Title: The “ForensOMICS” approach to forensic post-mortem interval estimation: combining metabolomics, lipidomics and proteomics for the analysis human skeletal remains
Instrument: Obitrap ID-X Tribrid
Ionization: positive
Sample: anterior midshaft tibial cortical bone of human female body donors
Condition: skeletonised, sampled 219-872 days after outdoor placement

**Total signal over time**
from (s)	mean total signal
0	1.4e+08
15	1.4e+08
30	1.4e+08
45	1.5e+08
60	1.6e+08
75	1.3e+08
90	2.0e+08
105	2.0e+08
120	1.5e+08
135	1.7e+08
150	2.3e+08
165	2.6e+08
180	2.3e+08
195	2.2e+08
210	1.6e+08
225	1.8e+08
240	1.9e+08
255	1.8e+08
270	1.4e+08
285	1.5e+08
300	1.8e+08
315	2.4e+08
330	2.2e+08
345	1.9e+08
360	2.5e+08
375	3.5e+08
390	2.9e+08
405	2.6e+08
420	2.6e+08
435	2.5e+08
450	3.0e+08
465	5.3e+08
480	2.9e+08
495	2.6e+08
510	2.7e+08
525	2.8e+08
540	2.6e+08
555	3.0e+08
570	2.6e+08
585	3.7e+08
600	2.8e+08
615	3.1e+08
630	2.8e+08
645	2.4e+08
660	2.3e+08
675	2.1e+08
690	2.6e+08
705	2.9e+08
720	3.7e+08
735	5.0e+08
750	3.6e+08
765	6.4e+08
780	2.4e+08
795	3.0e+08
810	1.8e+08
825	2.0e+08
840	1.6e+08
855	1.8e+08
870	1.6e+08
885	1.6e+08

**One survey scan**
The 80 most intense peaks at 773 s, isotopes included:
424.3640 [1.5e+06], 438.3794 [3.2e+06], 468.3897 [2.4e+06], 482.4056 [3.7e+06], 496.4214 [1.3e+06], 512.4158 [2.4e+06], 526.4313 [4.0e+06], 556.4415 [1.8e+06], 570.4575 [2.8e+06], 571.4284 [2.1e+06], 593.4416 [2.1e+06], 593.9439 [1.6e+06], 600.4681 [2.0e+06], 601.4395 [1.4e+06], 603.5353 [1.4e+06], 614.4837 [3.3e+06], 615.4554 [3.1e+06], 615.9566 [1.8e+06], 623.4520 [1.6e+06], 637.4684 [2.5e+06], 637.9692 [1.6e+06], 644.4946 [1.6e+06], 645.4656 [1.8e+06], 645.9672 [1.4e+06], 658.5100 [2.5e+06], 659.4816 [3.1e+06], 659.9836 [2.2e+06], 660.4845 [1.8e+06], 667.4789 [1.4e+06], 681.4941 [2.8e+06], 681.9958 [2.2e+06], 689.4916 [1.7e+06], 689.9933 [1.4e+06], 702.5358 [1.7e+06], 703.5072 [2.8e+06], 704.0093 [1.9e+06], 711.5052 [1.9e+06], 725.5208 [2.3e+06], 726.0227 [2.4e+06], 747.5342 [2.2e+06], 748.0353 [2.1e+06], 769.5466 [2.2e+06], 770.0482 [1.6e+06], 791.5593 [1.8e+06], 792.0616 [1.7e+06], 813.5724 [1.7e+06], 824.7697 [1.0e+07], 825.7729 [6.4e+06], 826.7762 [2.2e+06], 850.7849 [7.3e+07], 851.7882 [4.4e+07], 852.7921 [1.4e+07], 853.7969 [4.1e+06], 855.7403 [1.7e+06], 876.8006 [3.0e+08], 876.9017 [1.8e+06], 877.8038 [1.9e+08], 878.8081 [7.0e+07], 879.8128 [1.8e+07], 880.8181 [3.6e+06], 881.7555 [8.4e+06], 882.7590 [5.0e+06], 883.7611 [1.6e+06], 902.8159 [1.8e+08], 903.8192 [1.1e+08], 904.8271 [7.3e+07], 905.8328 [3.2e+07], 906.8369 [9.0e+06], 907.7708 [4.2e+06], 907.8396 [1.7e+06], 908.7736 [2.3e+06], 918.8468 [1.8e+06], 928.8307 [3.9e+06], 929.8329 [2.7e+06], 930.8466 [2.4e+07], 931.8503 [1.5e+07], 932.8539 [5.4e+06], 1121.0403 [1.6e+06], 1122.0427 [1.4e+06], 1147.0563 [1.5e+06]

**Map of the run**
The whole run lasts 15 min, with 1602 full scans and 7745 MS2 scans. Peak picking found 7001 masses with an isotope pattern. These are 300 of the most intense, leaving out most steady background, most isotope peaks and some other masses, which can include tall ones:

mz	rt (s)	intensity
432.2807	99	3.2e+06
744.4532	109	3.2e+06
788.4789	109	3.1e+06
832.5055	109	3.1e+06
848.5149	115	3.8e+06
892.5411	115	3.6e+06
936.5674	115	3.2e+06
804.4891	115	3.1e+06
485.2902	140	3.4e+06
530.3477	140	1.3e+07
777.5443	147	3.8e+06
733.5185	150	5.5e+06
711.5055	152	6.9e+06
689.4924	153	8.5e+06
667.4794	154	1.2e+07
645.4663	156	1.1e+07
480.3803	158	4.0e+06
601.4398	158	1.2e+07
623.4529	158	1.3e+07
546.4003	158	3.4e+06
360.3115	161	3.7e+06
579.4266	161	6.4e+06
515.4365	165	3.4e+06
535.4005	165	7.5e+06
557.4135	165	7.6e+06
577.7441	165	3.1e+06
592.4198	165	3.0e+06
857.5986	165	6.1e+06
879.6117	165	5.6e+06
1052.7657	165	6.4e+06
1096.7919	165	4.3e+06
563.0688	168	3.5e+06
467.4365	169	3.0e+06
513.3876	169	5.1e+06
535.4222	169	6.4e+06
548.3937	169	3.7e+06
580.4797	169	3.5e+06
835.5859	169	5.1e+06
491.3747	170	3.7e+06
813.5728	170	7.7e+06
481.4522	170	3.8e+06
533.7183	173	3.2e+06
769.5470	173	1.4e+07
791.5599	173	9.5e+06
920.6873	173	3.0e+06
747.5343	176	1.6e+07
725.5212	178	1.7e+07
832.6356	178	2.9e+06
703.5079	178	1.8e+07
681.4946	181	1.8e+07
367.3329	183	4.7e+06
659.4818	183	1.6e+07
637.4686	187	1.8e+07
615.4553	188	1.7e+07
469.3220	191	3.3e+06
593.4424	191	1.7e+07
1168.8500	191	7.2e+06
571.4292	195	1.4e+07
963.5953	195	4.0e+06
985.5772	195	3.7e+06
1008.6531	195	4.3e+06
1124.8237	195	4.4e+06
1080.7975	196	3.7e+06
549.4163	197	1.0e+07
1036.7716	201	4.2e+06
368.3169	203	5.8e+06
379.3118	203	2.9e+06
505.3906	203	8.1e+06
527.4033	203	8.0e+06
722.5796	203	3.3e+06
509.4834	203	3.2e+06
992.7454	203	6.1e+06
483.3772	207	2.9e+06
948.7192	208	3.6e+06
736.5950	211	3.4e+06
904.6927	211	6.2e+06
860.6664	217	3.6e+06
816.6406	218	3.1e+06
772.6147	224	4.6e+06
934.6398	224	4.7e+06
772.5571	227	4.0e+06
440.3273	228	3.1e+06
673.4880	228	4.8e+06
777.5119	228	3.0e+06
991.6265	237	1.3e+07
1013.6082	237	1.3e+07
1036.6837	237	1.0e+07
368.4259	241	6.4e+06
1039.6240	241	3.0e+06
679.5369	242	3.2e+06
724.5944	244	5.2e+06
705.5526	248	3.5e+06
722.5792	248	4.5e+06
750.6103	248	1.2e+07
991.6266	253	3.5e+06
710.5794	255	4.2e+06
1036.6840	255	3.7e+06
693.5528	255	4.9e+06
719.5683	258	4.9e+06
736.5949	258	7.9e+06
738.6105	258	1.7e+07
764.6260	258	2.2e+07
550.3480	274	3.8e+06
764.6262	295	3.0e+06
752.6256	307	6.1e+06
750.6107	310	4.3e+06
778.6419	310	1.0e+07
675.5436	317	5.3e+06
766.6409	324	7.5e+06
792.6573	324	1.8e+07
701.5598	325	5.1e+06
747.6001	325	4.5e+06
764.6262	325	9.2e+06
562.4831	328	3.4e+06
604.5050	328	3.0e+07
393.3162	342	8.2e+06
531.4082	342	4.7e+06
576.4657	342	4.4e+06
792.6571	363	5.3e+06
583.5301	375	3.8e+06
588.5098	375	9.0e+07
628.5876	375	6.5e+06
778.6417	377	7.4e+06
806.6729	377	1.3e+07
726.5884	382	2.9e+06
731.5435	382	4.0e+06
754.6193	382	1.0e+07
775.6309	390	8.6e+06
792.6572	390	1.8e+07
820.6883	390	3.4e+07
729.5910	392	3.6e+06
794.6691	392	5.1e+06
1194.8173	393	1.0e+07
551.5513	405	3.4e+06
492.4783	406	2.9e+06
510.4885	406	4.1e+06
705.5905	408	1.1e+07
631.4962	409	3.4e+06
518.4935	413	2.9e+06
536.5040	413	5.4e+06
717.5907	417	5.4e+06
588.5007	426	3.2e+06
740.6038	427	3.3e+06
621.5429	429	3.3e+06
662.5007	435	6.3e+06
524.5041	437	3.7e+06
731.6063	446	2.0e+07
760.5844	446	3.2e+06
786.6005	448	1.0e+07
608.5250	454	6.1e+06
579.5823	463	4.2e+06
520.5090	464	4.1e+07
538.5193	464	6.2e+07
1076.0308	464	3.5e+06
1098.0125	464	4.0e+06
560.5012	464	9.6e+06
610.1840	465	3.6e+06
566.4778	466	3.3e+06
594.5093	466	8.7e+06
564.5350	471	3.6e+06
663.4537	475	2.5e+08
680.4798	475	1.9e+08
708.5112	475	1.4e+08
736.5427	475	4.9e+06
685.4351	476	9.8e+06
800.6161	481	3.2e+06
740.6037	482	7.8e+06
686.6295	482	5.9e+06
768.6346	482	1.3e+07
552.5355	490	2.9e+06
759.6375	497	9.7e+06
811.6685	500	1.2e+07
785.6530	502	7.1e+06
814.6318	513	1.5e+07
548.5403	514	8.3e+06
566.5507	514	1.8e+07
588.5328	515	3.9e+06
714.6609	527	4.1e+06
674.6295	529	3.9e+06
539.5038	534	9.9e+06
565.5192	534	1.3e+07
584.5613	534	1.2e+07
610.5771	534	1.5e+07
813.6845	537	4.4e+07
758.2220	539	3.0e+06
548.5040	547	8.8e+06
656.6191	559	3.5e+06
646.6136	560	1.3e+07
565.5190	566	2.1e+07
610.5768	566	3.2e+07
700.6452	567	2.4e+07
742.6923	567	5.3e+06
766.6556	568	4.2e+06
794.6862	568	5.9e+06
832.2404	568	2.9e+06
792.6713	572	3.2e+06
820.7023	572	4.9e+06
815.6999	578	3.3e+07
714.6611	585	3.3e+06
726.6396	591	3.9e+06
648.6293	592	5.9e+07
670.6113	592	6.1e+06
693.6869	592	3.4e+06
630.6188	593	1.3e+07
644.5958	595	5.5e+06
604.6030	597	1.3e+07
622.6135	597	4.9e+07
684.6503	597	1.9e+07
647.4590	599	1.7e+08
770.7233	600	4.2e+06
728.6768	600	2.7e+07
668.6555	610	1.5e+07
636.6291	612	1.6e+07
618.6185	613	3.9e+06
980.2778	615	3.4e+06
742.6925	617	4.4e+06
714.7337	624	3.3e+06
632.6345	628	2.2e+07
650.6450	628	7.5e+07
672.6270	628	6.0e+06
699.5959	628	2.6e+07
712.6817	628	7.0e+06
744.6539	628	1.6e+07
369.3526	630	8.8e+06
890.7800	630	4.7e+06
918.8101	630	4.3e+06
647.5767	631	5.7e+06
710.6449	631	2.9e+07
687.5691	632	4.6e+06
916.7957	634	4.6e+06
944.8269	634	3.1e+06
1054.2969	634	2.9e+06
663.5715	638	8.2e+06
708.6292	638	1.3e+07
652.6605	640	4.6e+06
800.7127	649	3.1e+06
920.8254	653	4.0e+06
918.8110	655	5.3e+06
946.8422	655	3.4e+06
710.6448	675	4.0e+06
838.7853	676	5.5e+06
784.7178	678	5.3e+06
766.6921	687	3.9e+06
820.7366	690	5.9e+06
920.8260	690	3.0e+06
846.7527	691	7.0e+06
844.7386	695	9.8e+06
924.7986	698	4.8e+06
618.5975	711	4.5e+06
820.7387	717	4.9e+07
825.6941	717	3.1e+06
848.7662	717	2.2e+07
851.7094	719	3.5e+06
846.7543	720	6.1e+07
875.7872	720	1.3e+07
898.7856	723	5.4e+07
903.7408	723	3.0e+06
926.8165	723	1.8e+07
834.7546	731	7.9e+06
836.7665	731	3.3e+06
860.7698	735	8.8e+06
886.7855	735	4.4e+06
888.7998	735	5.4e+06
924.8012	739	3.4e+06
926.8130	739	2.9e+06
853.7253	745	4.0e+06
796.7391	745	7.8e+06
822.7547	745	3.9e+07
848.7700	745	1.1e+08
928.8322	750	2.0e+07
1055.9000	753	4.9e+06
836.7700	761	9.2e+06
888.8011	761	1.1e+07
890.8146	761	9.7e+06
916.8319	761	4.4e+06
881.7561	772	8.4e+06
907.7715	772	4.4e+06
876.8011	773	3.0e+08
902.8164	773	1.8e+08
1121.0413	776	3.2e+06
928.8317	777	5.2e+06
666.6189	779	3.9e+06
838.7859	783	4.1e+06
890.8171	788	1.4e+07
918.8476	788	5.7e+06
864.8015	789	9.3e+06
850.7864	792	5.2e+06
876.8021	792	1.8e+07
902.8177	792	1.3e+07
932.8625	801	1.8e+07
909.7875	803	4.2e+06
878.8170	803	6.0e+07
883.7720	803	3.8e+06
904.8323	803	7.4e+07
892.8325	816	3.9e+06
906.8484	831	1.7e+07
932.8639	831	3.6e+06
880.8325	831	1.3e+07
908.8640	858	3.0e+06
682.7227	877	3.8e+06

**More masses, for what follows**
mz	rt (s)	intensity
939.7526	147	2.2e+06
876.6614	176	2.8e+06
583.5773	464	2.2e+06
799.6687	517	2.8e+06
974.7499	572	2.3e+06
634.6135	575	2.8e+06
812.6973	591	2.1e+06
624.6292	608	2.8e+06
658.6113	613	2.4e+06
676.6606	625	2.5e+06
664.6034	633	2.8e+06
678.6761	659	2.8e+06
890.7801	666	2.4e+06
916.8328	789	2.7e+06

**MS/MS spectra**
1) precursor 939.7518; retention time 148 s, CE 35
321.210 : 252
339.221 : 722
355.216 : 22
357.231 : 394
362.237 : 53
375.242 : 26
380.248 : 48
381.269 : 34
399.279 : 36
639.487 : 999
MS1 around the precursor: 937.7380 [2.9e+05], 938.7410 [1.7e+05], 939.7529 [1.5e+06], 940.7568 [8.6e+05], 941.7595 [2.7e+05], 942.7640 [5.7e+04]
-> A weak lead: PC 46:4, C54H100NO8P, [M+NH4]+. A better scan would help confirm this.
Peaks: 357.231 C25H29N2+ | 639.487 C36H68N2O5P+

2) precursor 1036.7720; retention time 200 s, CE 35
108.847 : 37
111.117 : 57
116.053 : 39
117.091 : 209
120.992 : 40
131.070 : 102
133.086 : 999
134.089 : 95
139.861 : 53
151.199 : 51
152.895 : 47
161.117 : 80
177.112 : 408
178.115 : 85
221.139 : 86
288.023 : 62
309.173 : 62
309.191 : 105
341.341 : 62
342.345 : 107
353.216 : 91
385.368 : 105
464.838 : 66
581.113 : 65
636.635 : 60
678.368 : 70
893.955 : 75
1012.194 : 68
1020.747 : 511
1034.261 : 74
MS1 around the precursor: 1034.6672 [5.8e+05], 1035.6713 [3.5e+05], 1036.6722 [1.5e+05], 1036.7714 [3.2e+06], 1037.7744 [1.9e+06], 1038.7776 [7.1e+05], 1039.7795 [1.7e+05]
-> Tentatively CCCCCCCCCCCCCCCCCCOCCOCCOCCOCCOCCOCCOCCOCCOCCOCCOCCOCCOCCOCCOCCOCCOCCO or a related isomer (C52H106O18, [M+NH4]+).
Candidates for C52H106O18 [M+NH4]+, with the chance of each: CCCCCCCCCCCCCCCCCCOCCOCCOCCOCCOCCOCCOCCOCCOCCOCCOCCOCCOCCOCCOCCOCCOCCO, p=0.25 | other, p=0.75
Peaks: 111.117 C8H15+ | 117.091 C6H13O2+ | 131.070 C6H11O3+ | 161.117 C8H17O3+ | 177.112 C8H17O4+ | 221.139 C10H21O5+ | 309.191 C14H29O7+ | 341.341 C22H45O2+ | 353.216 C16H33O8+ | 385.368 C24H49O3+

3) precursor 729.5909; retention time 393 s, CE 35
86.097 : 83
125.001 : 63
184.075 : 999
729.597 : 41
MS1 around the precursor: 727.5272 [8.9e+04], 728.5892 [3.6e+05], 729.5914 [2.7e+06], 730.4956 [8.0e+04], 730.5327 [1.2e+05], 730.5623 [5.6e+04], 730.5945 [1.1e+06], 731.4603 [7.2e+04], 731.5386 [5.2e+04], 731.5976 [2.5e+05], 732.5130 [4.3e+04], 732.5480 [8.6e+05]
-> [M+H]+ of SM 36:2;O2, C41H81N2O6P.
Peaks: 86.097 C5H12N+ | 125.001 C2H6O4P+ | 729.597 C41H82N2O6P+ precursor

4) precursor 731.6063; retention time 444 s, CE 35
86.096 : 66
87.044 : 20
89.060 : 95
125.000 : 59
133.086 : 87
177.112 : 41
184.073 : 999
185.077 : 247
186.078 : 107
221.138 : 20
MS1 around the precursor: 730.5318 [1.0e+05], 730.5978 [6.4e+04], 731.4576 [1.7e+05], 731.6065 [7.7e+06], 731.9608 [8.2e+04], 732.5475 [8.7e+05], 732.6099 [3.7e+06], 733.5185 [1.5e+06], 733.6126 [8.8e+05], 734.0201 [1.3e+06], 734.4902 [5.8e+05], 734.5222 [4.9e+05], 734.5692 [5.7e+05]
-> sphingomyelin; SM 36:1;O2; C41H83N2O6P; [M+H]+.
Peaks: 86.096 C5H12N+ | 125.000 C2H6O4P+ | 184.073 C5H15NO4P+

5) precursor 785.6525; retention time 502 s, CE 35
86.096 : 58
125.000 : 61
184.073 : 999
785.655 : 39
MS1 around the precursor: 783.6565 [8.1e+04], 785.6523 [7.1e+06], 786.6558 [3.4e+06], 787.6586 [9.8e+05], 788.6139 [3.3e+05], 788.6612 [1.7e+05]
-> [M+H]+ of SM 40:2;O2, C45H89N2O6P.
Peaks: 86.096 C5H12N+ | 125.000 C2H6O4P+ | 184.073 C5H15NO4P+ | 785.655 C45H90N2O6P+ precursor

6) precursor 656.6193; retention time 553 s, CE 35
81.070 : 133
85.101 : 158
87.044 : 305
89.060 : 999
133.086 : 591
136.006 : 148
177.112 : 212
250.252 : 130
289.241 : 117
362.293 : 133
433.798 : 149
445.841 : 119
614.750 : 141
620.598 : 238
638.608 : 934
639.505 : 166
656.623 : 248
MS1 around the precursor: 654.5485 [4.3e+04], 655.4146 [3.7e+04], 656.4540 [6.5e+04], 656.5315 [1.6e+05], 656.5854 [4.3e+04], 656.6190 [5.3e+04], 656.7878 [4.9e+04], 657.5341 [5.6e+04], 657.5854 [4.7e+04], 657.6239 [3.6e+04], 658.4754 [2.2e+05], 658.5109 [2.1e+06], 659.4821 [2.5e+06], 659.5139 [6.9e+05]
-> Probably Cer 40:0;O4, C40H81NO5, as [M+H]+. The spectrum may be mixed.
Peaks: 81.070 C6H9+ | 85.101 C6H13+ | 87.044 C4H7O2+ | 250.252 C17H32N+ | 289.241 C19H31NO+• | 620.598 C40H78NO3+ (2 H2O lost) | 638.608 C40H80NO4+ (H2O lost) | 656.623 C40H82NO5+ precursor

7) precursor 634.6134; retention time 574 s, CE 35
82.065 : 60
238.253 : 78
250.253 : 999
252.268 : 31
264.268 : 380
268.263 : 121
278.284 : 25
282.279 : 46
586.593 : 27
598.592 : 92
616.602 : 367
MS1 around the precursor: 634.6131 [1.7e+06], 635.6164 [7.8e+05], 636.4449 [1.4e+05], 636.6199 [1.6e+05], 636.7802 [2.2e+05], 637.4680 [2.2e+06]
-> Cer 41:2;O2, C41H79NO3, [M+H]+; ceramide by its class-specific fragments.
Peaks: 82.065 C5H8N+ | 238.253 C16H32N+ | 250.253 C17H32N+ | 264.268 C18H34N+ | 268.263 C17H34NO+ | 282.279 C18H36NO+ | 598.592 C41H76NO+ (2 H2O lost) | 616.602 C41H78NO2+ (H2O lost)

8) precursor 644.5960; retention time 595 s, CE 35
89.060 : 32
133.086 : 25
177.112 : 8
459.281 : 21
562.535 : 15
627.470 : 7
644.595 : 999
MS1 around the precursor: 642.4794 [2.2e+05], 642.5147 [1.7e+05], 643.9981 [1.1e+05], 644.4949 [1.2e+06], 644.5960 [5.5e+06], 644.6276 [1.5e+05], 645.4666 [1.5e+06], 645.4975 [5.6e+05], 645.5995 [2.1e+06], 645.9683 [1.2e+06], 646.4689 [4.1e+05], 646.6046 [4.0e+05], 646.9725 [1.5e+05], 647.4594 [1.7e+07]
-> A weak lead: Cer 40:1;O2, C40H79NO3, [M+Na]+. Another ion of the same compound would help confirm this.

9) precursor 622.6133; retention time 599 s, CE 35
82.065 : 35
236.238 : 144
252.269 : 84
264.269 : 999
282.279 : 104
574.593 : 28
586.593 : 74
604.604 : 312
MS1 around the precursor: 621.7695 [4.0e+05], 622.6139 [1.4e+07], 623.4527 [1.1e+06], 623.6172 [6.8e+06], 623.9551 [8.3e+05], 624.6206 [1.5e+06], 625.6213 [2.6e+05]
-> Level 3: Cer 18:1;O2/22:0 | C40H79NO3 | [M+H]+.
Peaks: 236.238 C16H30N+ | 252.269 C17H34N+ | 264.269 C18H34N+ | 282.279 C18H36NO+ | 586.593 C40H76NO+ (2 H2O lost) | 604.604 C40H78NO2+ (H2O lost)

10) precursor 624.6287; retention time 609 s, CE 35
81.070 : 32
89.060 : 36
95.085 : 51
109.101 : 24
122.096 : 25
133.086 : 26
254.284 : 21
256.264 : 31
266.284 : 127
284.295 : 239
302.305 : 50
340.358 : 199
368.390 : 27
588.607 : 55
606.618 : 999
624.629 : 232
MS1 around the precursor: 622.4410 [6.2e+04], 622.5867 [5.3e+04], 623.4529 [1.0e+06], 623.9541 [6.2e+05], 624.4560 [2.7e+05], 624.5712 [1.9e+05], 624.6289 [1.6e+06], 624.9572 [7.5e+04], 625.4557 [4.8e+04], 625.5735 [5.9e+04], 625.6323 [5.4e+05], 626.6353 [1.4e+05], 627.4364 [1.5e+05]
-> [M+H]+ of Cer 40:0;O2, C40H81NO3; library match, given at the level the spectrum supports.
Peaks: 95.085 C7H11+ | 109.101 C8H13+ | 254.284 C17H36N+ | 256.264 C16H34NO+ | 266.284 C18H36N+ | 284.295 C18H38NO+ | 302.305 C18H40NO2+ | 340.358 C22H46NO+ | 368.390 C24H50NO+ | 588.607 C40H78NO+ (2 H2O lost) | 606.618 C40H80NO2+ (H2O lost) | 624.629 C40H82NO3+ precursor

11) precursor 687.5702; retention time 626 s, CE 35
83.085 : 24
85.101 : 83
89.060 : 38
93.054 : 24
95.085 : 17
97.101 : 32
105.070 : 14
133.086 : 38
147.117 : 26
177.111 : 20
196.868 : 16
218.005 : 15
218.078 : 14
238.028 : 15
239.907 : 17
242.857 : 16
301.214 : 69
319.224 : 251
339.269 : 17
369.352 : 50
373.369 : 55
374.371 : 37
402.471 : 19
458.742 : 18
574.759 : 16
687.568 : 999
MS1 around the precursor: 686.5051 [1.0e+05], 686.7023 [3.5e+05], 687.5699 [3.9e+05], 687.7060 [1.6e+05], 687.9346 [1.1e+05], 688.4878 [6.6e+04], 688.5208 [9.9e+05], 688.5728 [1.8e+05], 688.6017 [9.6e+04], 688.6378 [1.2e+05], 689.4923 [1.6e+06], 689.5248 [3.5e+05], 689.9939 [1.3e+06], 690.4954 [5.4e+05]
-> Probably CE 18:2;O, C45H76O3, as [M+Na]+. Another ion of the same compound would help confirm this.
Peaks: 83.085 C6H11+ | 85.101 C6H13+ | 93.054 C3H9O3+ | 95.085 C7H11+ | 97.101 C7H13+ | 105.070 C8H9+ | 147.117 C11H15+ | 301.214 C18H30NaO2+ | 319.224 C18H32NaO3+ | 339.269 C24H35O+ | 369.352 C27H45+ | 687.568 C45H76NaO3+ precursor

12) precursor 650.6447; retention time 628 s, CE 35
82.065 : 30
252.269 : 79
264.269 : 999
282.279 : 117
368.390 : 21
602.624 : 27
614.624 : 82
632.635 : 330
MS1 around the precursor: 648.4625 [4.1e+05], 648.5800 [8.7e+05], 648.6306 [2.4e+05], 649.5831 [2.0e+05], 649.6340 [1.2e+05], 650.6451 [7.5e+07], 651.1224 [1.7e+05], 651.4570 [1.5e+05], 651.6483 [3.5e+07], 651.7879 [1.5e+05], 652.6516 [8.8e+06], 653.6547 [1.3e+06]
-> ceramide; Cer 18:1;O2/24:0; C42H83NO3; [M+H]+.
Peaks: 252.269 C17H34N+ | 264.269 C18H34N+ | 282.279 C18H36NO+ | 614.624 C42H80NO+ (2 H2O lost) | 632.635 C42H82NO2+ (H2O lost)

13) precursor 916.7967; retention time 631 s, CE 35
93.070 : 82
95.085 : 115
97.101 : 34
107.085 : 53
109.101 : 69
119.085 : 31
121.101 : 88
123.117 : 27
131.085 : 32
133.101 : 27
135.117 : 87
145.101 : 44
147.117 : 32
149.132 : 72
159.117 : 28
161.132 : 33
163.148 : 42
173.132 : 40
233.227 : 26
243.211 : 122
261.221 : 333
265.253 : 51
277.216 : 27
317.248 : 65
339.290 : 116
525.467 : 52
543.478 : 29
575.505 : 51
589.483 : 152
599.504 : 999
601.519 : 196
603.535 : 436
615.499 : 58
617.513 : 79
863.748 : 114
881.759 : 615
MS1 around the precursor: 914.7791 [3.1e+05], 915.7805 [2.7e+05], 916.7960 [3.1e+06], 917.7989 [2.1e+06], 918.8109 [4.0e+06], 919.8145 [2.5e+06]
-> C57H102O7, [M+NH4]+: TG 54:4;O or an isomer (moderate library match).
Peaks: 97.101 C7H13+ | 135.117 C10H15+ | 145.101 C11H13+ | 149.132 C11H17+ | 159.117 C12H15+ | 163.148 C12H19+ | 233.227 C17H29+ | 243.211 C18H27+ | 261.221 C18H29O+ | 265.253 C18H33O+ | 339.290 C21H39O3+ | 589.483 C37H65O5+ | 599.504 C39H67O4+ | 601.519 C39H69O4+ | 863.748 C57H99O5+ (2 H2O + NH3 lost) | 881.759 C57H101O6+ (H2O + NH3 lost)

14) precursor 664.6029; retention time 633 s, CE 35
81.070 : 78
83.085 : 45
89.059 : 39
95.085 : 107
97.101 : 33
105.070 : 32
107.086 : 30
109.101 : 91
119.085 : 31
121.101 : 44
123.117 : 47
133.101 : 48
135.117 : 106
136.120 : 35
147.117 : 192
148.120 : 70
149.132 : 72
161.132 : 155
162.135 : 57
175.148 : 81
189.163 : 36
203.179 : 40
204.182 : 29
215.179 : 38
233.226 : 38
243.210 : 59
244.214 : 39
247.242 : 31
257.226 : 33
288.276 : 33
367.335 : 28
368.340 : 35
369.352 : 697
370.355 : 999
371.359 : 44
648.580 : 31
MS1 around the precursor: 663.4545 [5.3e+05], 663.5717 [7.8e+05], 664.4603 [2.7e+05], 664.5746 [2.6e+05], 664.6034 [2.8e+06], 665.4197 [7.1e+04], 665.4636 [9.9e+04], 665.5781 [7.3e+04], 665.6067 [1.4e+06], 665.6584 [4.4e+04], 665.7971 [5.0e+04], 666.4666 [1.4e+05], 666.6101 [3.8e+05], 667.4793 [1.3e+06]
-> Fragments are those of a cholesteryl ester. Mass fits CE 18:3, C45H74O2, as [M+NH4]+.
Peaks: 81.070 C6H9+ | 83.085 C6H11+ | 95.085 C7H11+ | 109.101 C8H13+ | 121.101 C9H13+ | 123.117 C9H15+ | 135.117 C10H15+ | 147.117 C11H15+ | 149.132 C11H17+ | 161.132 C12H17+ | 175.148 C13H19+ | 203.179 C15H23+ | 243.210 C18H27+ | 369.352 C27H45+

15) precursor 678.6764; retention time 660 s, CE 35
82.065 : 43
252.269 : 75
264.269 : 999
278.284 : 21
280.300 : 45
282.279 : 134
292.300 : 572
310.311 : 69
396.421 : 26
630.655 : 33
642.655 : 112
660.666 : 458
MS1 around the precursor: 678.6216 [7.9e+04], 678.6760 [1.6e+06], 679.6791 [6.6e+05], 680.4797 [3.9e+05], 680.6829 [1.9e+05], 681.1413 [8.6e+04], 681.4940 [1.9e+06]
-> [M+H]+ of Cer 44:1;O2, C44H87NO3 (rule-based lipid annotation).
Peaks: 82.065 C5H8N+ | 252.269 C17H34N+ | 264.269 C18H34N+ | 280.300 C19H38N+ | 282.279 C18H36NO+ | 292.300 C20H38N+ | 310.311 C20H40NO+ | 642.655 C44H84NO+ (2 H2O lost) | 660.666 C44H86NO2+ (H2O lost)

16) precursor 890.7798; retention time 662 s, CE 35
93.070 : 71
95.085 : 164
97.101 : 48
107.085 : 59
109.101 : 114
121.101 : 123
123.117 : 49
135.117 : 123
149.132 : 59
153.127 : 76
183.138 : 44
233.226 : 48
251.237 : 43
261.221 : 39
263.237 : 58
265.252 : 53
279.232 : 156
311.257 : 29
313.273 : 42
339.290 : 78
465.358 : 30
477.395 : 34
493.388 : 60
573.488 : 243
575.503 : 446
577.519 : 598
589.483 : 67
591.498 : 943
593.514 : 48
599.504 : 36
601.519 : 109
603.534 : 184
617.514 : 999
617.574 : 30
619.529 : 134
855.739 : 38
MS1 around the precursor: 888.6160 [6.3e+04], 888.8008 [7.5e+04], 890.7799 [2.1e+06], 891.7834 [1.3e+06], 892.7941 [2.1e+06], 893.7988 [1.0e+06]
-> Tentative: TG 52:3;O (C55H100O7, [M+NH4]+).
Peaks: 279.232 C18H31O2+ | 577.519 C37H69O4+ | 589.483 C37H65O5+ | 591.498 C37H67O5+ | 593.514 C37H69O5+ | 601.519 C39H69O4+ | 603.534 C39H71O4+ | 617.514 C39H69O5+

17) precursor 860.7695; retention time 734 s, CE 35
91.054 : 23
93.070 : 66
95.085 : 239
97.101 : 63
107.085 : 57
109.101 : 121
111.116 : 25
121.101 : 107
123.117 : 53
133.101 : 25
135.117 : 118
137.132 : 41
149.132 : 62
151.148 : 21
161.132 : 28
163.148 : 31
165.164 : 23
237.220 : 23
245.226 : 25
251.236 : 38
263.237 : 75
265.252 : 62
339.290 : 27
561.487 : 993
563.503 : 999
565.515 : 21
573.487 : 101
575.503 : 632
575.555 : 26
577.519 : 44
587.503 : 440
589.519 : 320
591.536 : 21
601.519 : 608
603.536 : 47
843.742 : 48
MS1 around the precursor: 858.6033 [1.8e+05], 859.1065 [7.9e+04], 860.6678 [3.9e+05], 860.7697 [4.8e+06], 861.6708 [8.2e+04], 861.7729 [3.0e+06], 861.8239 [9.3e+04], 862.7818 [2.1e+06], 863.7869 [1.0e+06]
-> Lipid: TG 51:3 (C54H98O6, [M+NH4]+).
Peaks: 93.070 C7H9+ | 95.085 C7H11+ | 97.101 C7H13+ | 107.085 C8H11+ | 109.101 C8H13+ | 121.101 C9H13+ | 123.117 C9H15+ | 135.117 C10H15+ | 137.132 C10H17+ | 149.132 C11H17+ | 263.237 C18H31O+ | 265.252 C18H33O+ | 561.487 C36H65O4+ | 563.503 C36H67O4+ | 573.487 C37H65O4+ | 575.503 C37H67O4+ | 577.519 C37H69O4+ | 587.503 C38H67O4+ | 589.519 C38H69O4+ | 601.519 C39H69O4+ | 603.536 C39H71O4+ | 843.742 C54H99O6+ (NH3 lost)

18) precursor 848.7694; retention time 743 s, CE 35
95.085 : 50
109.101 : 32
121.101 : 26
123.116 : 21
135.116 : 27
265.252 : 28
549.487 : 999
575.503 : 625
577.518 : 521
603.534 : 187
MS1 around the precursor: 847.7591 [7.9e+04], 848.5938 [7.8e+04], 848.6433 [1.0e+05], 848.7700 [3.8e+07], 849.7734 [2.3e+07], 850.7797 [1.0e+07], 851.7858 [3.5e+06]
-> Level 3: TG 50:2 | C53H98O6 | [M+NH4]+.
Peaks: 95.085 C7H11+ | 549.487 C35H65O4+ | 575.503 C37H67O4+ | 577.518 C37H69O4+ | 603.534 C39H71O4+

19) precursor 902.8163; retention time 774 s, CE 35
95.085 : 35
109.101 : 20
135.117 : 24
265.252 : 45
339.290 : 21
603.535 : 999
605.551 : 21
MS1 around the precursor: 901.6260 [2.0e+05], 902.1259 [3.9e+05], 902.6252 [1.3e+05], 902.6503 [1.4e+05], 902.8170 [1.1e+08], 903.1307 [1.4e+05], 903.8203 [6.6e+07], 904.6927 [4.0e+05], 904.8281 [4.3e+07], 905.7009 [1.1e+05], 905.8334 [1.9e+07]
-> Lipid: TG 54:3 (C57H104O6, [M+NH4]+). Sum composition; the individual chains are not resolved.
Peaks: 265.252 C18H33O+ | 603.535 C39H71O4+

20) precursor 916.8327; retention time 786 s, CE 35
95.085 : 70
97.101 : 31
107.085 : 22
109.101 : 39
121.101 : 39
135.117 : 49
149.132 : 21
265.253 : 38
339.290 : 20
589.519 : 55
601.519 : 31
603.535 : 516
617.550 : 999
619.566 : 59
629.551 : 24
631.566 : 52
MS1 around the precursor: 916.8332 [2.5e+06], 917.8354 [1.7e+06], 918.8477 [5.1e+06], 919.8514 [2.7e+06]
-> [M+NH4]+ of TG 55:3, C58H106O6 (rule-based lipid annotation). Only the total of carbons and double bonds is known.
Peaks: 95.085 C7H11+ | 135.117 C10H15+ | 589.519 C38H69O4+ | 603.535 C39H71O4+ | 617.550 C40H73O4+ | 619.566 C40H75O4+ | 631.566 C41H75O4+

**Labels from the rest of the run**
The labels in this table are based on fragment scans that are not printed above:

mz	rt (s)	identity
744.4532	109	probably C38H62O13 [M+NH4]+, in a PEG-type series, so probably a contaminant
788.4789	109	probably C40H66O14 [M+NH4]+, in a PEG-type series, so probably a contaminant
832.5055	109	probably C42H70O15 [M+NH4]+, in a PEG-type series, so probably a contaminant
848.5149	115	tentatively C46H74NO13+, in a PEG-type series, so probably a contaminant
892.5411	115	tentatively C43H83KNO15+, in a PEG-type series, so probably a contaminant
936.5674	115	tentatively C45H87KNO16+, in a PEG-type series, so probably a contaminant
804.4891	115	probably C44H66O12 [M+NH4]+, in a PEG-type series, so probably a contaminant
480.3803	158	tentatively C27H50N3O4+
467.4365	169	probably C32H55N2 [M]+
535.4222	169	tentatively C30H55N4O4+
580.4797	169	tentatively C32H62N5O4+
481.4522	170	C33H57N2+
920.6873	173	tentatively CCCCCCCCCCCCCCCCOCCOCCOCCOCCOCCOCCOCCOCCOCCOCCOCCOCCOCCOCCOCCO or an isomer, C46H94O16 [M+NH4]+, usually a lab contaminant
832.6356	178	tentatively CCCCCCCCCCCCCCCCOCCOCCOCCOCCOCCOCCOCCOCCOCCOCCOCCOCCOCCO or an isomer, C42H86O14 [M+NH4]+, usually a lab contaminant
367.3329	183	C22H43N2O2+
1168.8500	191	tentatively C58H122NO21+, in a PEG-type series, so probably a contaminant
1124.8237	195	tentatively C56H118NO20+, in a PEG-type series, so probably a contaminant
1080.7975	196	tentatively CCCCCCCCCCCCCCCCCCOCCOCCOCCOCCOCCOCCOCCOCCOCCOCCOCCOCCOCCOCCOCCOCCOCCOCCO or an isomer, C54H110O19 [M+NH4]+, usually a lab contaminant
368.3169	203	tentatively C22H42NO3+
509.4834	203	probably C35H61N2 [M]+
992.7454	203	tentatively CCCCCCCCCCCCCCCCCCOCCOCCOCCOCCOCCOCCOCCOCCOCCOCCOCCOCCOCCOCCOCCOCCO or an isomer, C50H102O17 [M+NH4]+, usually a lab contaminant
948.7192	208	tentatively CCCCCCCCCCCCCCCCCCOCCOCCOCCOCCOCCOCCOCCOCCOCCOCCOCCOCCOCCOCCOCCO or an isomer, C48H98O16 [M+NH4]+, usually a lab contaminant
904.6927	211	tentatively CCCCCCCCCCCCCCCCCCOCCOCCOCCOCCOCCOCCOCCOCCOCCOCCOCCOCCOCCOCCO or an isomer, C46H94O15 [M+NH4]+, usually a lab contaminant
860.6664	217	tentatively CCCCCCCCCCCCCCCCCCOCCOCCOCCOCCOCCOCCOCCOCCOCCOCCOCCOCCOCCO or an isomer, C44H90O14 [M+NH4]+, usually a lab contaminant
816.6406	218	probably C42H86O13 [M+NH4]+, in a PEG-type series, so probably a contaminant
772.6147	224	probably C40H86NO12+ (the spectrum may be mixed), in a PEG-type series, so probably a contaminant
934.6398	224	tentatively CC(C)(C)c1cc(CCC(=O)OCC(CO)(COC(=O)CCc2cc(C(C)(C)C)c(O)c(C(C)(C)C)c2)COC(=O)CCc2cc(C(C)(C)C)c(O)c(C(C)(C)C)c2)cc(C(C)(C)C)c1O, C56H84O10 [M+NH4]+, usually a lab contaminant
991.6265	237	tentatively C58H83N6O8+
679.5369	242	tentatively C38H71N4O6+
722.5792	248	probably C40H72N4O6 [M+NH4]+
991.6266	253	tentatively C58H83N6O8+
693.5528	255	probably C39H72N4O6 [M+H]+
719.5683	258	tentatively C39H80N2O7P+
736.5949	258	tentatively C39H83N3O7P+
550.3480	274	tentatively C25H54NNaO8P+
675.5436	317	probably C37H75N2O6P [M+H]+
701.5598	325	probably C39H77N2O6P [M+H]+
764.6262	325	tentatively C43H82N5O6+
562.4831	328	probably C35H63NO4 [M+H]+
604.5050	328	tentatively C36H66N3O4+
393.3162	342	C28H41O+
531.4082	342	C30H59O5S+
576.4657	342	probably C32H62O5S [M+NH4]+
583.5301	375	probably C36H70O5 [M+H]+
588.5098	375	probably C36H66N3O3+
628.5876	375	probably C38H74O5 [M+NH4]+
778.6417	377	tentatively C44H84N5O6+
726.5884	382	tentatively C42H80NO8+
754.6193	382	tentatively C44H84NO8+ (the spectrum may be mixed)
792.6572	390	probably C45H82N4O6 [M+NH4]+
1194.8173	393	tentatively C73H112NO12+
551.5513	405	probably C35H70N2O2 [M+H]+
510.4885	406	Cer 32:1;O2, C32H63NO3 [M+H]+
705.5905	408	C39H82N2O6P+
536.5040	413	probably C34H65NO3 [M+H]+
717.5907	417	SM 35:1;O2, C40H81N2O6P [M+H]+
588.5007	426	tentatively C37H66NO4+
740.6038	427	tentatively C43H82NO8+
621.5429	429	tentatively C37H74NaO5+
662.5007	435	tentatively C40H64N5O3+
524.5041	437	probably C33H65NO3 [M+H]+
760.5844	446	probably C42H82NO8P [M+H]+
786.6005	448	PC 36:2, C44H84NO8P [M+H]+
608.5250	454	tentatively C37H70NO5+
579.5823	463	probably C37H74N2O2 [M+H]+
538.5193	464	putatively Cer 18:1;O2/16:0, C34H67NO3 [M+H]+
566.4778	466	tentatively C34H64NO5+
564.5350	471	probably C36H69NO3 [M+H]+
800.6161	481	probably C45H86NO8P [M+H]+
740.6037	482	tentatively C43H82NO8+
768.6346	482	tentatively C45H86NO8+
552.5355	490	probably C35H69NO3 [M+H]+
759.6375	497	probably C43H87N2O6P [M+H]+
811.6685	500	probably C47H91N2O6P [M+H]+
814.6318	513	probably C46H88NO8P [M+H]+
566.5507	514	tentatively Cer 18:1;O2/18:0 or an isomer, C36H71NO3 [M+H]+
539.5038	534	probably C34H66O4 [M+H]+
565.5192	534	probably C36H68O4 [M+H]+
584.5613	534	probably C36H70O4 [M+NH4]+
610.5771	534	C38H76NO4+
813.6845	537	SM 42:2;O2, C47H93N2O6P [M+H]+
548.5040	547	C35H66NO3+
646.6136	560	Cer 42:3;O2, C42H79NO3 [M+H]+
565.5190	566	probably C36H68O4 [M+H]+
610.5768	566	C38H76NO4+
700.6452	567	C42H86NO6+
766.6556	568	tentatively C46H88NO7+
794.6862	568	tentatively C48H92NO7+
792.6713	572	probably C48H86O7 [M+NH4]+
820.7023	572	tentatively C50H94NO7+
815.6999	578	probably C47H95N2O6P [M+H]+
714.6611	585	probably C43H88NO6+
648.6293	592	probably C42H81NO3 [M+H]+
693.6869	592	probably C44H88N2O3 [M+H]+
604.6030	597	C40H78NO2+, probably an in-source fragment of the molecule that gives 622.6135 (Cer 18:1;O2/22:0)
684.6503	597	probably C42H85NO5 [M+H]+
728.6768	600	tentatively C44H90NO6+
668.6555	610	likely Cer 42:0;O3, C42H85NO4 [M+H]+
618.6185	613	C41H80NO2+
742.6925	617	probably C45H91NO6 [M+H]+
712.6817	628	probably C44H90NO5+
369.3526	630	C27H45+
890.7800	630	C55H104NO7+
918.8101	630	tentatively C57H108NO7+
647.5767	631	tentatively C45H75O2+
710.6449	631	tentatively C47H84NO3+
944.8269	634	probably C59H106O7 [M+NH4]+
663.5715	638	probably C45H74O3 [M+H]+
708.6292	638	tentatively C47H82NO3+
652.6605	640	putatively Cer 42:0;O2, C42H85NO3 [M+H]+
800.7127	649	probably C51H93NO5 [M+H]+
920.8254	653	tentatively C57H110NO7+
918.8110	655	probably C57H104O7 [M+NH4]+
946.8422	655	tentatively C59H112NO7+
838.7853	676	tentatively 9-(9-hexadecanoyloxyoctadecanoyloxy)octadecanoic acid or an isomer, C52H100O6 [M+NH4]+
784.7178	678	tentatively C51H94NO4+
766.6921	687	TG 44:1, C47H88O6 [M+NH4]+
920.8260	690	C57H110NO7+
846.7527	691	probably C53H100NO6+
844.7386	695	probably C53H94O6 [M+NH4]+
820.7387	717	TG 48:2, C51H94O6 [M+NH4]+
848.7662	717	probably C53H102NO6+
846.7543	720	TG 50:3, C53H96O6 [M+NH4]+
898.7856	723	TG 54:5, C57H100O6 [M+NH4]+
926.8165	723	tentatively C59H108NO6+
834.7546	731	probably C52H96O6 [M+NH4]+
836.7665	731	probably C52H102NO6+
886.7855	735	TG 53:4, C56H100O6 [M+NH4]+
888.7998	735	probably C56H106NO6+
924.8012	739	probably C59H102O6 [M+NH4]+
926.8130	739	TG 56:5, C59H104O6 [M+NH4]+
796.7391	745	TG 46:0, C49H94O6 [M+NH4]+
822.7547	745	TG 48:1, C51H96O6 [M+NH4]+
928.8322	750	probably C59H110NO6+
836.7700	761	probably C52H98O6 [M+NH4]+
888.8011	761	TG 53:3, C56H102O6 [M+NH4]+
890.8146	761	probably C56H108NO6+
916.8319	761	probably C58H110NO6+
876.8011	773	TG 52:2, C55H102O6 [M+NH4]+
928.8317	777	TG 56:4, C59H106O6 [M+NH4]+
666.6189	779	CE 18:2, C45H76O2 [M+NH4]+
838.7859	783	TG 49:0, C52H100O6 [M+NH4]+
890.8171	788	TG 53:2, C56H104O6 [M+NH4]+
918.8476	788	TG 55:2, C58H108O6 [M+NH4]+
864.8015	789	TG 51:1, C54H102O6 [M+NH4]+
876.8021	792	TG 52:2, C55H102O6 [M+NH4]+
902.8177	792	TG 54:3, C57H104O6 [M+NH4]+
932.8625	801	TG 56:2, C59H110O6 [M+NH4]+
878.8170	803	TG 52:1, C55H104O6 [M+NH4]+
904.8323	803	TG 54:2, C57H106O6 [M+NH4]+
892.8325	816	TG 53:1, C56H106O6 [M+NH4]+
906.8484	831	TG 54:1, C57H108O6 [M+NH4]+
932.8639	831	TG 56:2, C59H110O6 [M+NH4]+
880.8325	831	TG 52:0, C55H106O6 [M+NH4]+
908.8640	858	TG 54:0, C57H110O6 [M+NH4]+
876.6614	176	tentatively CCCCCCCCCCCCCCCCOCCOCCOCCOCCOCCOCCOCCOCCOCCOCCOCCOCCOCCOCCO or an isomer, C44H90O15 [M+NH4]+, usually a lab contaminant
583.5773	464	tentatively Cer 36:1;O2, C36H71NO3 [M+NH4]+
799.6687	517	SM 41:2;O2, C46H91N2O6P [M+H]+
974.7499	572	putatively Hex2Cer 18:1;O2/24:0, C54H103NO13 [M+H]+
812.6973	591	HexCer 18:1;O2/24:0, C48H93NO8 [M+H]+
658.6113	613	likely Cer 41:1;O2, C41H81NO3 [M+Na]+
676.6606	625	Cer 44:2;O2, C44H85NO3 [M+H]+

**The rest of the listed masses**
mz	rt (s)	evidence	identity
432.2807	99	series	probably an ethoxylated polymer, one of a series 44.026 Da apart in neutral mass
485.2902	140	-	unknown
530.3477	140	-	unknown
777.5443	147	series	probably an ethoxylated polymer, one of a series 44.026 Da apart in neutral mass
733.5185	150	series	probably an ethoxylated polymer, one of a series 44.026 Da apart in neutral mass
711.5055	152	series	probably an ethoxylated polymer, one of a series 44.026 Da apart in neutral mass
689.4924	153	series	probably an ethoxylated polymer, one of a series 44.026 Da apart in neutral mass
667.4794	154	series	probably an ethoxylated polymer, one of a series 44.026 Da apart in neutral mass
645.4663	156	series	probably an ethoxylated polymer, one of a series 44.026 Da apart in neutral mass
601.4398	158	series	probably an ethoxylated polymer, one of a series 44.026 Da apart in neutral mass
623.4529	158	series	probably an ethoxylated polymer, one of a series 44.026 Da apart in neutral mass
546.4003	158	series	probably an ethoxylated polymer, one of a series 44.026 Da apart in neutral mass
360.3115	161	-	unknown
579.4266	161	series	probably an ethoxylated polymer, one of a series 44.026 Da apart in neutral mass
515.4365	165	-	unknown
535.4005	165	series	probably an ethoxylated polymer, one of a series 44.026 Da apart in neutral mass
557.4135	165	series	probably an ethoxylated polymer, one of a series 44.026 Da apart in neutral mass
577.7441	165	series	probably an ethoxylated polymer, one of a series 44.026 Da apart in neutral mass
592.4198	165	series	probably an ethoxylated polymer, one of a series 44.026 Da apart in neutral mass
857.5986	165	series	probably an ethoxylated polymer, one of a series 44.026 Da apart in neutral mass
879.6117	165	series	probably an ethoxylated polymer, one of a series 44.026 Da apart in neutral mass
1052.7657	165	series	probably an ethoxylated polymer, one of a series 44.026 Da apart in neutral mass
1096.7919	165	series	probably an ethoxylated polymer, one of a series 44.026 Da apart in neutral mass
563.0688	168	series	probably an ethoxylated polymer, one of a series 44.026 Da apart in neutral mass
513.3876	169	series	probably an ethoxylated polymer, one of a series 44.026 Da apart in neutral mass
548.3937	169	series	probably an ethoxylated polymer, one of a series 44.026 Da apart in neutral mass
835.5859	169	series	probably an ethoxylated polymer, one of a series 44.026 Da apart in neutral mass
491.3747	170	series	probably an ethoxylated polymer, one of a series 44.026 Da apart in neutral mass
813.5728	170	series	probably an ethoxylated polymer, one of a series 44.026 Da apart in neutral mass
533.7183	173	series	probably an ethoxylated polymer, one of a series 44.026 Da apart in neutral mass
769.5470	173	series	probably an ethoxylated polymer, one of a series 44.026 Da apart in neutral mass
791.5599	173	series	probably an ethoxylated polymer, one of a series 44.026 Da apart in neutral mass
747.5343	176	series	probably an ethoxylated polymer, one of a series 44.026 Da apart in neutral mass
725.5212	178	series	probably an ethoxylated polymer, one of a series 44.026 Da apart in neutral mass
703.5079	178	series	probably an ethoxylated polymer, one of a series 44.026 Da apart in neutral mass
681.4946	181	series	probably an ethoxylated polymer, one of a series 44.026 Da apart in neutral mass
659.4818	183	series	probably an ethoxylated polymer, one of a series 44.026 Da apart in neutral mass
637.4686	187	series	probably an ethoxylated polymer, one of a series 44.026 Da apart in neutral mass
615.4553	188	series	probably an ethoxylated polymer, one of a series 44.026 Da apart in neutral mass
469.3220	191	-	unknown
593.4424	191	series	probably an ethoxylated polymer, one of a series 44.026 Da apart in neutral mass
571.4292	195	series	probably an ethoxylated polymer, one of a series 44.026 Da apart in neutral mass
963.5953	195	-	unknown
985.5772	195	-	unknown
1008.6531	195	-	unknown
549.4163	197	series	probably an ethoxylated polymer, one of a series 44.026 Da apart in neutral mass
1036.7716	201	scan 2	tentatively CCCCCCCCCCCCCCCCCCOCCOCCOCCOCCOCCOCCOCCOCCOCCOCCOCCOCCOCCOCCOCCOCCOCCO or an isomer, C52H106O18 [M+NH4]+, usually a lab contaminant
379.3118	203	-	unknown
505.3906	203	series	probably an ethoxylated polymer, one of a series 44.026 Da apart in neutral mass
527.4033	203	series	probably an ethoxylated polymer, one of a series 44.026 Da apart in neutral mass
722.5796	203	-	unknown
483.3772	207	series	probably an ethoxylated polymer, one of a series 44.026 Da apart in neutral mass
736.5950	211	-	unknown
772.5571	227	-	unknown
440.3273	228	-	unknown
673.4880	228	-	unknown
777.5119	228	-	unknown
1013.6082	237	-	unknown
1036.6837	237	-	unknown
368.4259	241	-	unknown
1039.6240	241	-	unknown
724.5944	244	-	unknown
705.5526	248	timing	probably [M+H]+ of the molecule that gives 722.5792 (C40H72N4O6)
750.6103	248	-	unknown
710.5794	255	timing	probably [M+NH4]+ of the molecule that gives 693.5528 (C39H72N4O6)
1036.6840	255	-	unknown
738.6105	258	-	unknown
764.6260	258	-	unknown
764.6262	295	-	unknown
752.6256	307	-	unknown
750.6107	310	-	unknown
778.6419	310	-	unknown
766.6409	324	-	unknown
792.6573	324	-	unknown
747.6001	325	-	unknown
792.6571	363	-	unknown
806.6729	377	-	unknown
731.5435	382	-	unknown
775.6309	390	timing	probably [M+H]+ of the molecule that gives 792.6572 (C45H82N4O6)
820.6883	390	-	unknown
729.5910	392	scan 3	SM 36:2;O2, C41H81N2O6P [M+H]+
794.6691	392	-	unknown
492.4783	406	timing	probably [M+H-H2O]+ of the molecule that gives 510.4885 (Cer 32:1;O2)
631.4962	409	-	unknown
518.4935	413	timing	probably [M+H-H2O]+ of the molecule that gives 536.5040 (C34H65NO3)
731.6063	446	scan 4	SM 36:1;O2, C41H83N2O6P [M+H]+
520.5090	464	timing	probably [M+H-H2O]+ of the molecule that gives 538.5193 (putatively Cer 18:1;O2/16:0)
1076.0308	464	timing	probably [2M+H]+ of the molecule that gives 538.5193 (putatively Cer 18:1;O2/16:0)
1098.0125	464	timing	probably [2M+Na]+ of the molecule that gives 538.5193 (putatively Cer 18:1;O2/16:0)
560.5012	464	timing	probably [M+Na]+ of the molecule that gives 538.5193 (putatively Cer 18:1;O2/16:0)
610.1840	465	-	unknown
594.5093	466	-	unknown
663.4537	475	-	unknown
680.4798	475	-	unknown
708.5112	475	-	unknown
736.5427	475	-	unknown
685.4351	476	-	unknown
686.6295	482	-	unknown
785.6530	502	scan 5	SM 40:2;O2, C45H89N2O6P [M+H]+
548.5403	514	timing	probably [M+H-H2O]+ of the molecule that gives 566.5507 (tentatively Cer 18:1;O2/18:0 or an isomer)
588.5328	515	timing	probably [M+Na]+ of the molecule that gives 566.5507 (tentatively Cer 18:1;O2/18:0 or an isomer)
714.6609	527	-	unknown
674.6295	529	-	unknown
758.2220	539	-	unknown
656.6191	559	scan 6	likely Cer 40:0;O4, C40H81NO5 [M+H]+ (the spectrum may be mixed)
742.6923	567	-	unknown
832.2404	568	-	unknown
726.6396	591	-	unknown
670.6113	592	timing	probably [M+Na]+ of the molecule that gives 648.6293 (C42H81NO3)
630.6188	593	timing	probably [M+H-H2O]+ of the molecule that gives 648.6293 (C42H81NO3)
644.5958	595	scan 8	tentatively Cer 40:1;O2, C40H79NO3 [M+Na]+
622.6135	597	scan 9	Cer 18:1;O2/22:0, C40H79NO3 [M+H]+
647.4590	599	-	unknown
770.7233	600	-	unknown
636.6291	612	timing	probably [M+H]+ of the molecule that gives 658.6113 (likely Cer 41:1;O2)
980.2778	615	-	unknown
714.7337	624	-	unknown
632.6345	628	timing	probably [M+H-H2O]+ of the molecule that gives 650.6450 (Cer 18:1;O2/24:0)
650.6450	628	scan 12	Cer 18:1;O2/24:0, C42H83NO3 [M+H]+
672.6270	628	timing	probably [M+Na]+ of the molecule that gives 650.6450 (Cer 18:1;O2/24:0)
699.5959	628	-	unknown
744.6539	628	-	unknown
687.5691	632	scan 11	likely CE 18:2;O, C45H76O3 [M+Na]+
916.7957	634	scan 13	tentatively TG 54:4;O or an isomer, C57H102O7 [M+NH4]+
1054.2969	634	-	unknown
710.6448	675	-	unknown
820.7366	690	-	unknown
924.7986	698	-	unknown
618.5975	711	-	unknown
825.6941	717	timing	probably [M+Na]+ of the molecule that gives 820.7387 (TG 48:2)
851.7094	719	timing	probably [M+Na]+ of the molecule that gives 846.7543 (TG 50:3)
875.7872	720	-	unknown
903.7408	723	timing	probably [M+Na]+ of the molecule that gives 898.7856 (TG 54:5)
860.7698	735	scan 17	TG 51:3, C54H98O6 [M+NH4]+
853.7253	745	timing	probably [M+Na]+ of the molecule that gives 848.7700 (TG 50:2)
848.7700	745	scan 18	TG 50:2, C53H98O6 [M+NH4]+
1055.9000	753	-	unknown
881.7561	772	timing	probably [M+Na]+ of the molecule that gives 876.8011 (TG 52:2)
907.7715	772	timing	probably [M+Na]+ of the molecule that gives 902.8164 (TG 54:3)
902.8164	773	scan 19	TG 54:3, C57H104O6 [M+NH4]+
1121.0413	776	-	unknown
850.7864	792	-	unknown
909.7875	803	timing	probably [M+Na]+ of the molecule that gives 904.8323 (TG 54:2)
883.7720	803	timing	probably [M+Na]+ of the molecule that gives 878.8170 (TG 52:1)
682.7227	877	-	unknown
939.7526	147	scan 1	tentatively PC 46:4, C54H100NO8P [M+NH4]+
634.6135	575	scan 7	Cer 41:2;O2, C41H79NO3 [M+H]+
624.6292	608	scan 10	putatively Cer 40:0;O2, C40H81NO3 [M+H]+
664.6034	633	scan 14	CE 18:3, C45H74O2 [M+NH4]+
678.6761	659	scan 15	Cer 44:1;O2, C44H87NO3 [M+H]+
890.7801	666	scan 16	tentatively TG 52:3;O or an isomer, C55H100O7 [M+NH4]+
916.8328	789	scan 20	TG 55:3, C58H106O6 [M+NH4]+

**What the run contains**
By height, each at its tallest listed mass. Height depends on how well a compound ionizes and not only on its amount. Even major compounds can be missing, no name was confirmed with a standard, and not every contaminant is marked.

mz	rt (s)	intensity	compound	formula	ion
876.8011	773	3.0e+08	TG 52:2	C55H102O6	[M+NH4]+
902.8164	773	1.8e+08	TG 54:3	C57H104O6	[M+NH4]+
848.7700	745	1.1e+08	TG 50:2	C53H98O6	[M+NH4]+
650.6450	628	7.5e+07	Cer 18:1;O2/24:0	C42H83NO3	[M+H]+
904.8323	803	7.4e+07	TG 54:2	C57H106O6	[M+NH4]+
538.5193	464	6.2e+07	putatively Cer 18:1;O2/16:0	C34H67NO3	[M+H]+
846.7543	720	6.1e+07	TG 50:3	C53H96O6	[M+NH4]+
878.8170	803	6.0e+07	TG 52:1	C55H104O6	[M+NH4]+
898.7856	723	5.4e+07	TG 54:5	C57H100O6	[M+NH4]+
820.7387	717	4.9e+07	TG 48:2	C51H94O6	[M+NH4]+
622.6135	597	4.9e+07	Cer 18:1;O2/22:0	C40H79NO3	[M+H]+
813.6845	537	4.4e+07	SM 42:2;O2	C47H93N2O6P	[M+H]+
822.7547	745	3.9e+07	TG 48:1	C51H96O6	[M+NH4]+
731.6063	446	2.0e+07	SM 36:1;O2	C41H83N2O6P	[M+H]+
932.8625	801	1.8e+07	TG 56:2	C59H110O6	[M+NH4]+
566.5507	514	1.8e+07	tentatively Cer 18:1;O2/18:0 or an isomer	C36H71NO3	[M+H]+
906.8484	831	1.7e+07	TG 54:1	C57H108O6	[M+NH4]+
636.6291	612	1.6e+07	likely Cer 41:1;O2	C41H81NO3	probably [M+H]+
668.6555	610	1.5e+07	likely Cer 42:0;O3	C42H85NO4	[M+H]+
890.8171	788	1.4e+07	TG 53:2	C56H104O6	[M+NH4]+
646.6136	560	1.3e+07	Cer 42:3;O2	C42H79NO3	[M+H]+
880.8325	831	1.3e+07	TG 52:0	C55H106O6	[M+NH4]+
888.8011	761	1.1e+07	TG 53:3	C56H102O6	[M+NH4]+
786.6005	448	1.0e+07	PC 36:2	C44H84NO8P	[M+H]+
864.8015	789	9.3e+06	TG 51:1	C54H102O6	[M+NH4]+
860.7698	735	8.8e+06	TG 51:3	C54H98O6	[M+NH4]+
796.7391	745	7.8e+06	TG 46:0	C49H94O6	[M+NH4]+
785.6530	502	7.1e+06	SM 40:2;O2	C45H89N2O6P	[M+H]+
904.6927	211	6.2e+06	tentatively CCCCCCCCCCCCCCCCCCOCCOCCOCCOCCOCCOCCOCCOCCOCCOCCOCCOCCOCCOCCO or an isomer, usually a lab contaminant	C46H94O15	[M+NH4]+
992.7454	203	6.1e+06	tentatively CCCCCCCCCCCCCCCCCCOCCOCCOCCOCCOCCOCCOCCOCCOCCOCCOCCOCCOCCOCCOCCOCCO or an isomer, usually a lab contaminant	C50H102O17	[M+NH4]+
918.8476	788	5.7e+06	TG 55:2	C58H108O6	[M+NH4]+
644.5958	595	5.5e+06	tentatively Cer 40:1;O2	C40H79NO3	[M+Na]+
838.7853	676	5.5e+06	tentatively 9-(9-hexadecanoyloxyoctadecanoyloxy)octadecanoic acid or an isomer	C52H100O6	[M+NH4]+
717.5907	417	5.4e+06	SM 35:1;O2	C40H81N2O6P	[M+H]+
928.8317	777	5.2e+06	TG 56:4	C59H106O6	[M+NH4]+
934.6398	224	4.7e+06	tentatively CC(C)(C)c1cc(CCC(=O)OCC(CO)(COC(=O)CCc2cc(C(C)(C)C)c(O)c(C(C)(C)C)c2)COC(=O)CCc2cc(C(C)(C)C)c(O)c(C(C)(C)C)c2)cc(C(C)(C)C)c1O, usually a lab contaminant	C56H84O10	[M+NH4]+
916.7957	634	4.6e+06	tentatively TG 54:4;O or an isomer	C57H102O7	[M+NH4]+
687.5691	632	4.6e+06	likely CE 18:2;O	C45H76O3	[M+Na]+
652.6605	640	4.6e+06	putatively Cer 42:0;O2	C42H85NO3	[M+H]+
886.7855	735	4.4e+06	TG 53:4	C56H100O6	[M+NH4]+
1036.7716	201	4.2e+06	tentatively CCCCCCCCCCCCCCCCCCOCCOCCOCCOCCOCCOCCOCCOCCOCCOCCOCCOCCOCCOCCOCCOCCOCCO or an isomer, usually a lab contaminant	C52H106O18	[M+NH4]+
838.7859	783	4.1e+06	TG 49:0	C52H100O6	[M+NH4]+
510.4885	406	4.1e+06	Cer 32:1;O2	C32H63NO3	[M+H]+
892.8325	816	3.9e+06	TG 53:1	C56H106O6	[M+NH4]+
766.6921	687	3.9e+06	TG 44:1	C47H88O6	[M+NH4]+
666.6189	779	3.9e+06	CE 18:2	C45H76O2	[M+NH4]+
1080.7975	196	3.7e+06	tentatively CCCCCCCCCCCCCCCCCCOCCOCCOCCOCCOCCOCCOCCOCCOCCOCCOCCOCCOCCOCCOCCOCCOCCOCCO or an isomer, usually a lab contaminant	C54H110O19	[M+NH4]+
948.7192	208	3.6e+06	tentatively CCCCCCCCCCCCCCCCCCOCCOCCOCCOCCOCCOCCOCCOCCOCCOCCOCCOCCOCCOCCOCCO or an isomer, usually a lab contaminant	C48H98O16	[M+NH4]+
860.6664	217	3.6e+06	tentatively CCCCCCCCCCCCCCCCCCOCCOCCOCCOCCOCCOCCOCCOCCOCCOCCOCCOCCOCCO or an isomer, usually a lab contaminant	C44H90O14	[M+NH4]+
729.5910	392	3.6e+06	SM 36:2;O2	C41H81N2O6P	[M+H]+
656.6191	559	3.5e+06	likely Cer 40:0;O4 (the spectrum may be mixed)	C40H81NO5	[M+H]+
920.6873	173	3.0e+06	tentatively CCCCCCCCCCCCCCCCOCCOCCOCCOCCOCCOCCOCCOCCOCCOCCOCCOCCOCCOCCOCCO or an isomer, usually a lab contaminant	C46H94O16	[M+NH4]+
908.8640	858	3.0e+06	TG 54:0	C57H110O6	[M+NH4]+
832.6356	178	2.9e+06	tentatively CCCCCCCCCCCCCCCCOCCOCCOCCOCCOCCOCCOCCOCCOCCOCCOCCOCCOCCO or an isomer, usually a lab contaminant	C42H86O14	[M+NH4]+
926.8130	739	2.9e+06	TG 56:5	C59H104O6	[M+NH4]+
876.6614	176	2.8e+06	tentatively CCCCCCCCCCCCCCCCOCCOCCOCCOCCOCCOCCOCCOCCOCCOCCOCCOCCOCCOCCO or an isomer, usually a lab contaminant	C44H90O15	[M+NH4]+
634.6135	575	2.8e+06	Cer 41:2;O2	C41H79NO3	[M+H]+
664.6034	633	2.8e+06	CE 18:3	C45H74O2	[M+NH4]+
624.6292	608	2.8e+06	putatively Cer 40:0;O2	C40H81NO3	[M+H]+
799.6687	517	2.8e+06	SM 41:2;O2	C46H91N2O6P	[M+H]+
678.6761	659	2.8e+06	Cer 44:1;O2	C44H87NO3	[M+H]+
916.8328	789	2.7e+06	TG 55:3	C58H106O6	[M+NH4]+
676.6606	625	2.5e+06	Cer 44:2;O2	C44H85NO3	[M+H]+
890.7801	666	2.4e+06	tentatively TG 52:3;O or an isomer	C55H100O7	[M+NH4]+
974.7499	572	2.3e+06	putatively Hex2Cer 18:1;O2/24:0	C54H103NO13	[M+H]+
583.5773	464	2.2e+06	tentatively Cer 36:1;O2	C36H71NO3	[M+NH4]+
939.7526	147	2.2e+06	tentatively PC 46:4	C54H100NO8P	[M+NH4]+
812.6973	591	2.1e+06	HexCer 18:1;O2/24:0	C48H93NO8	[M+H]+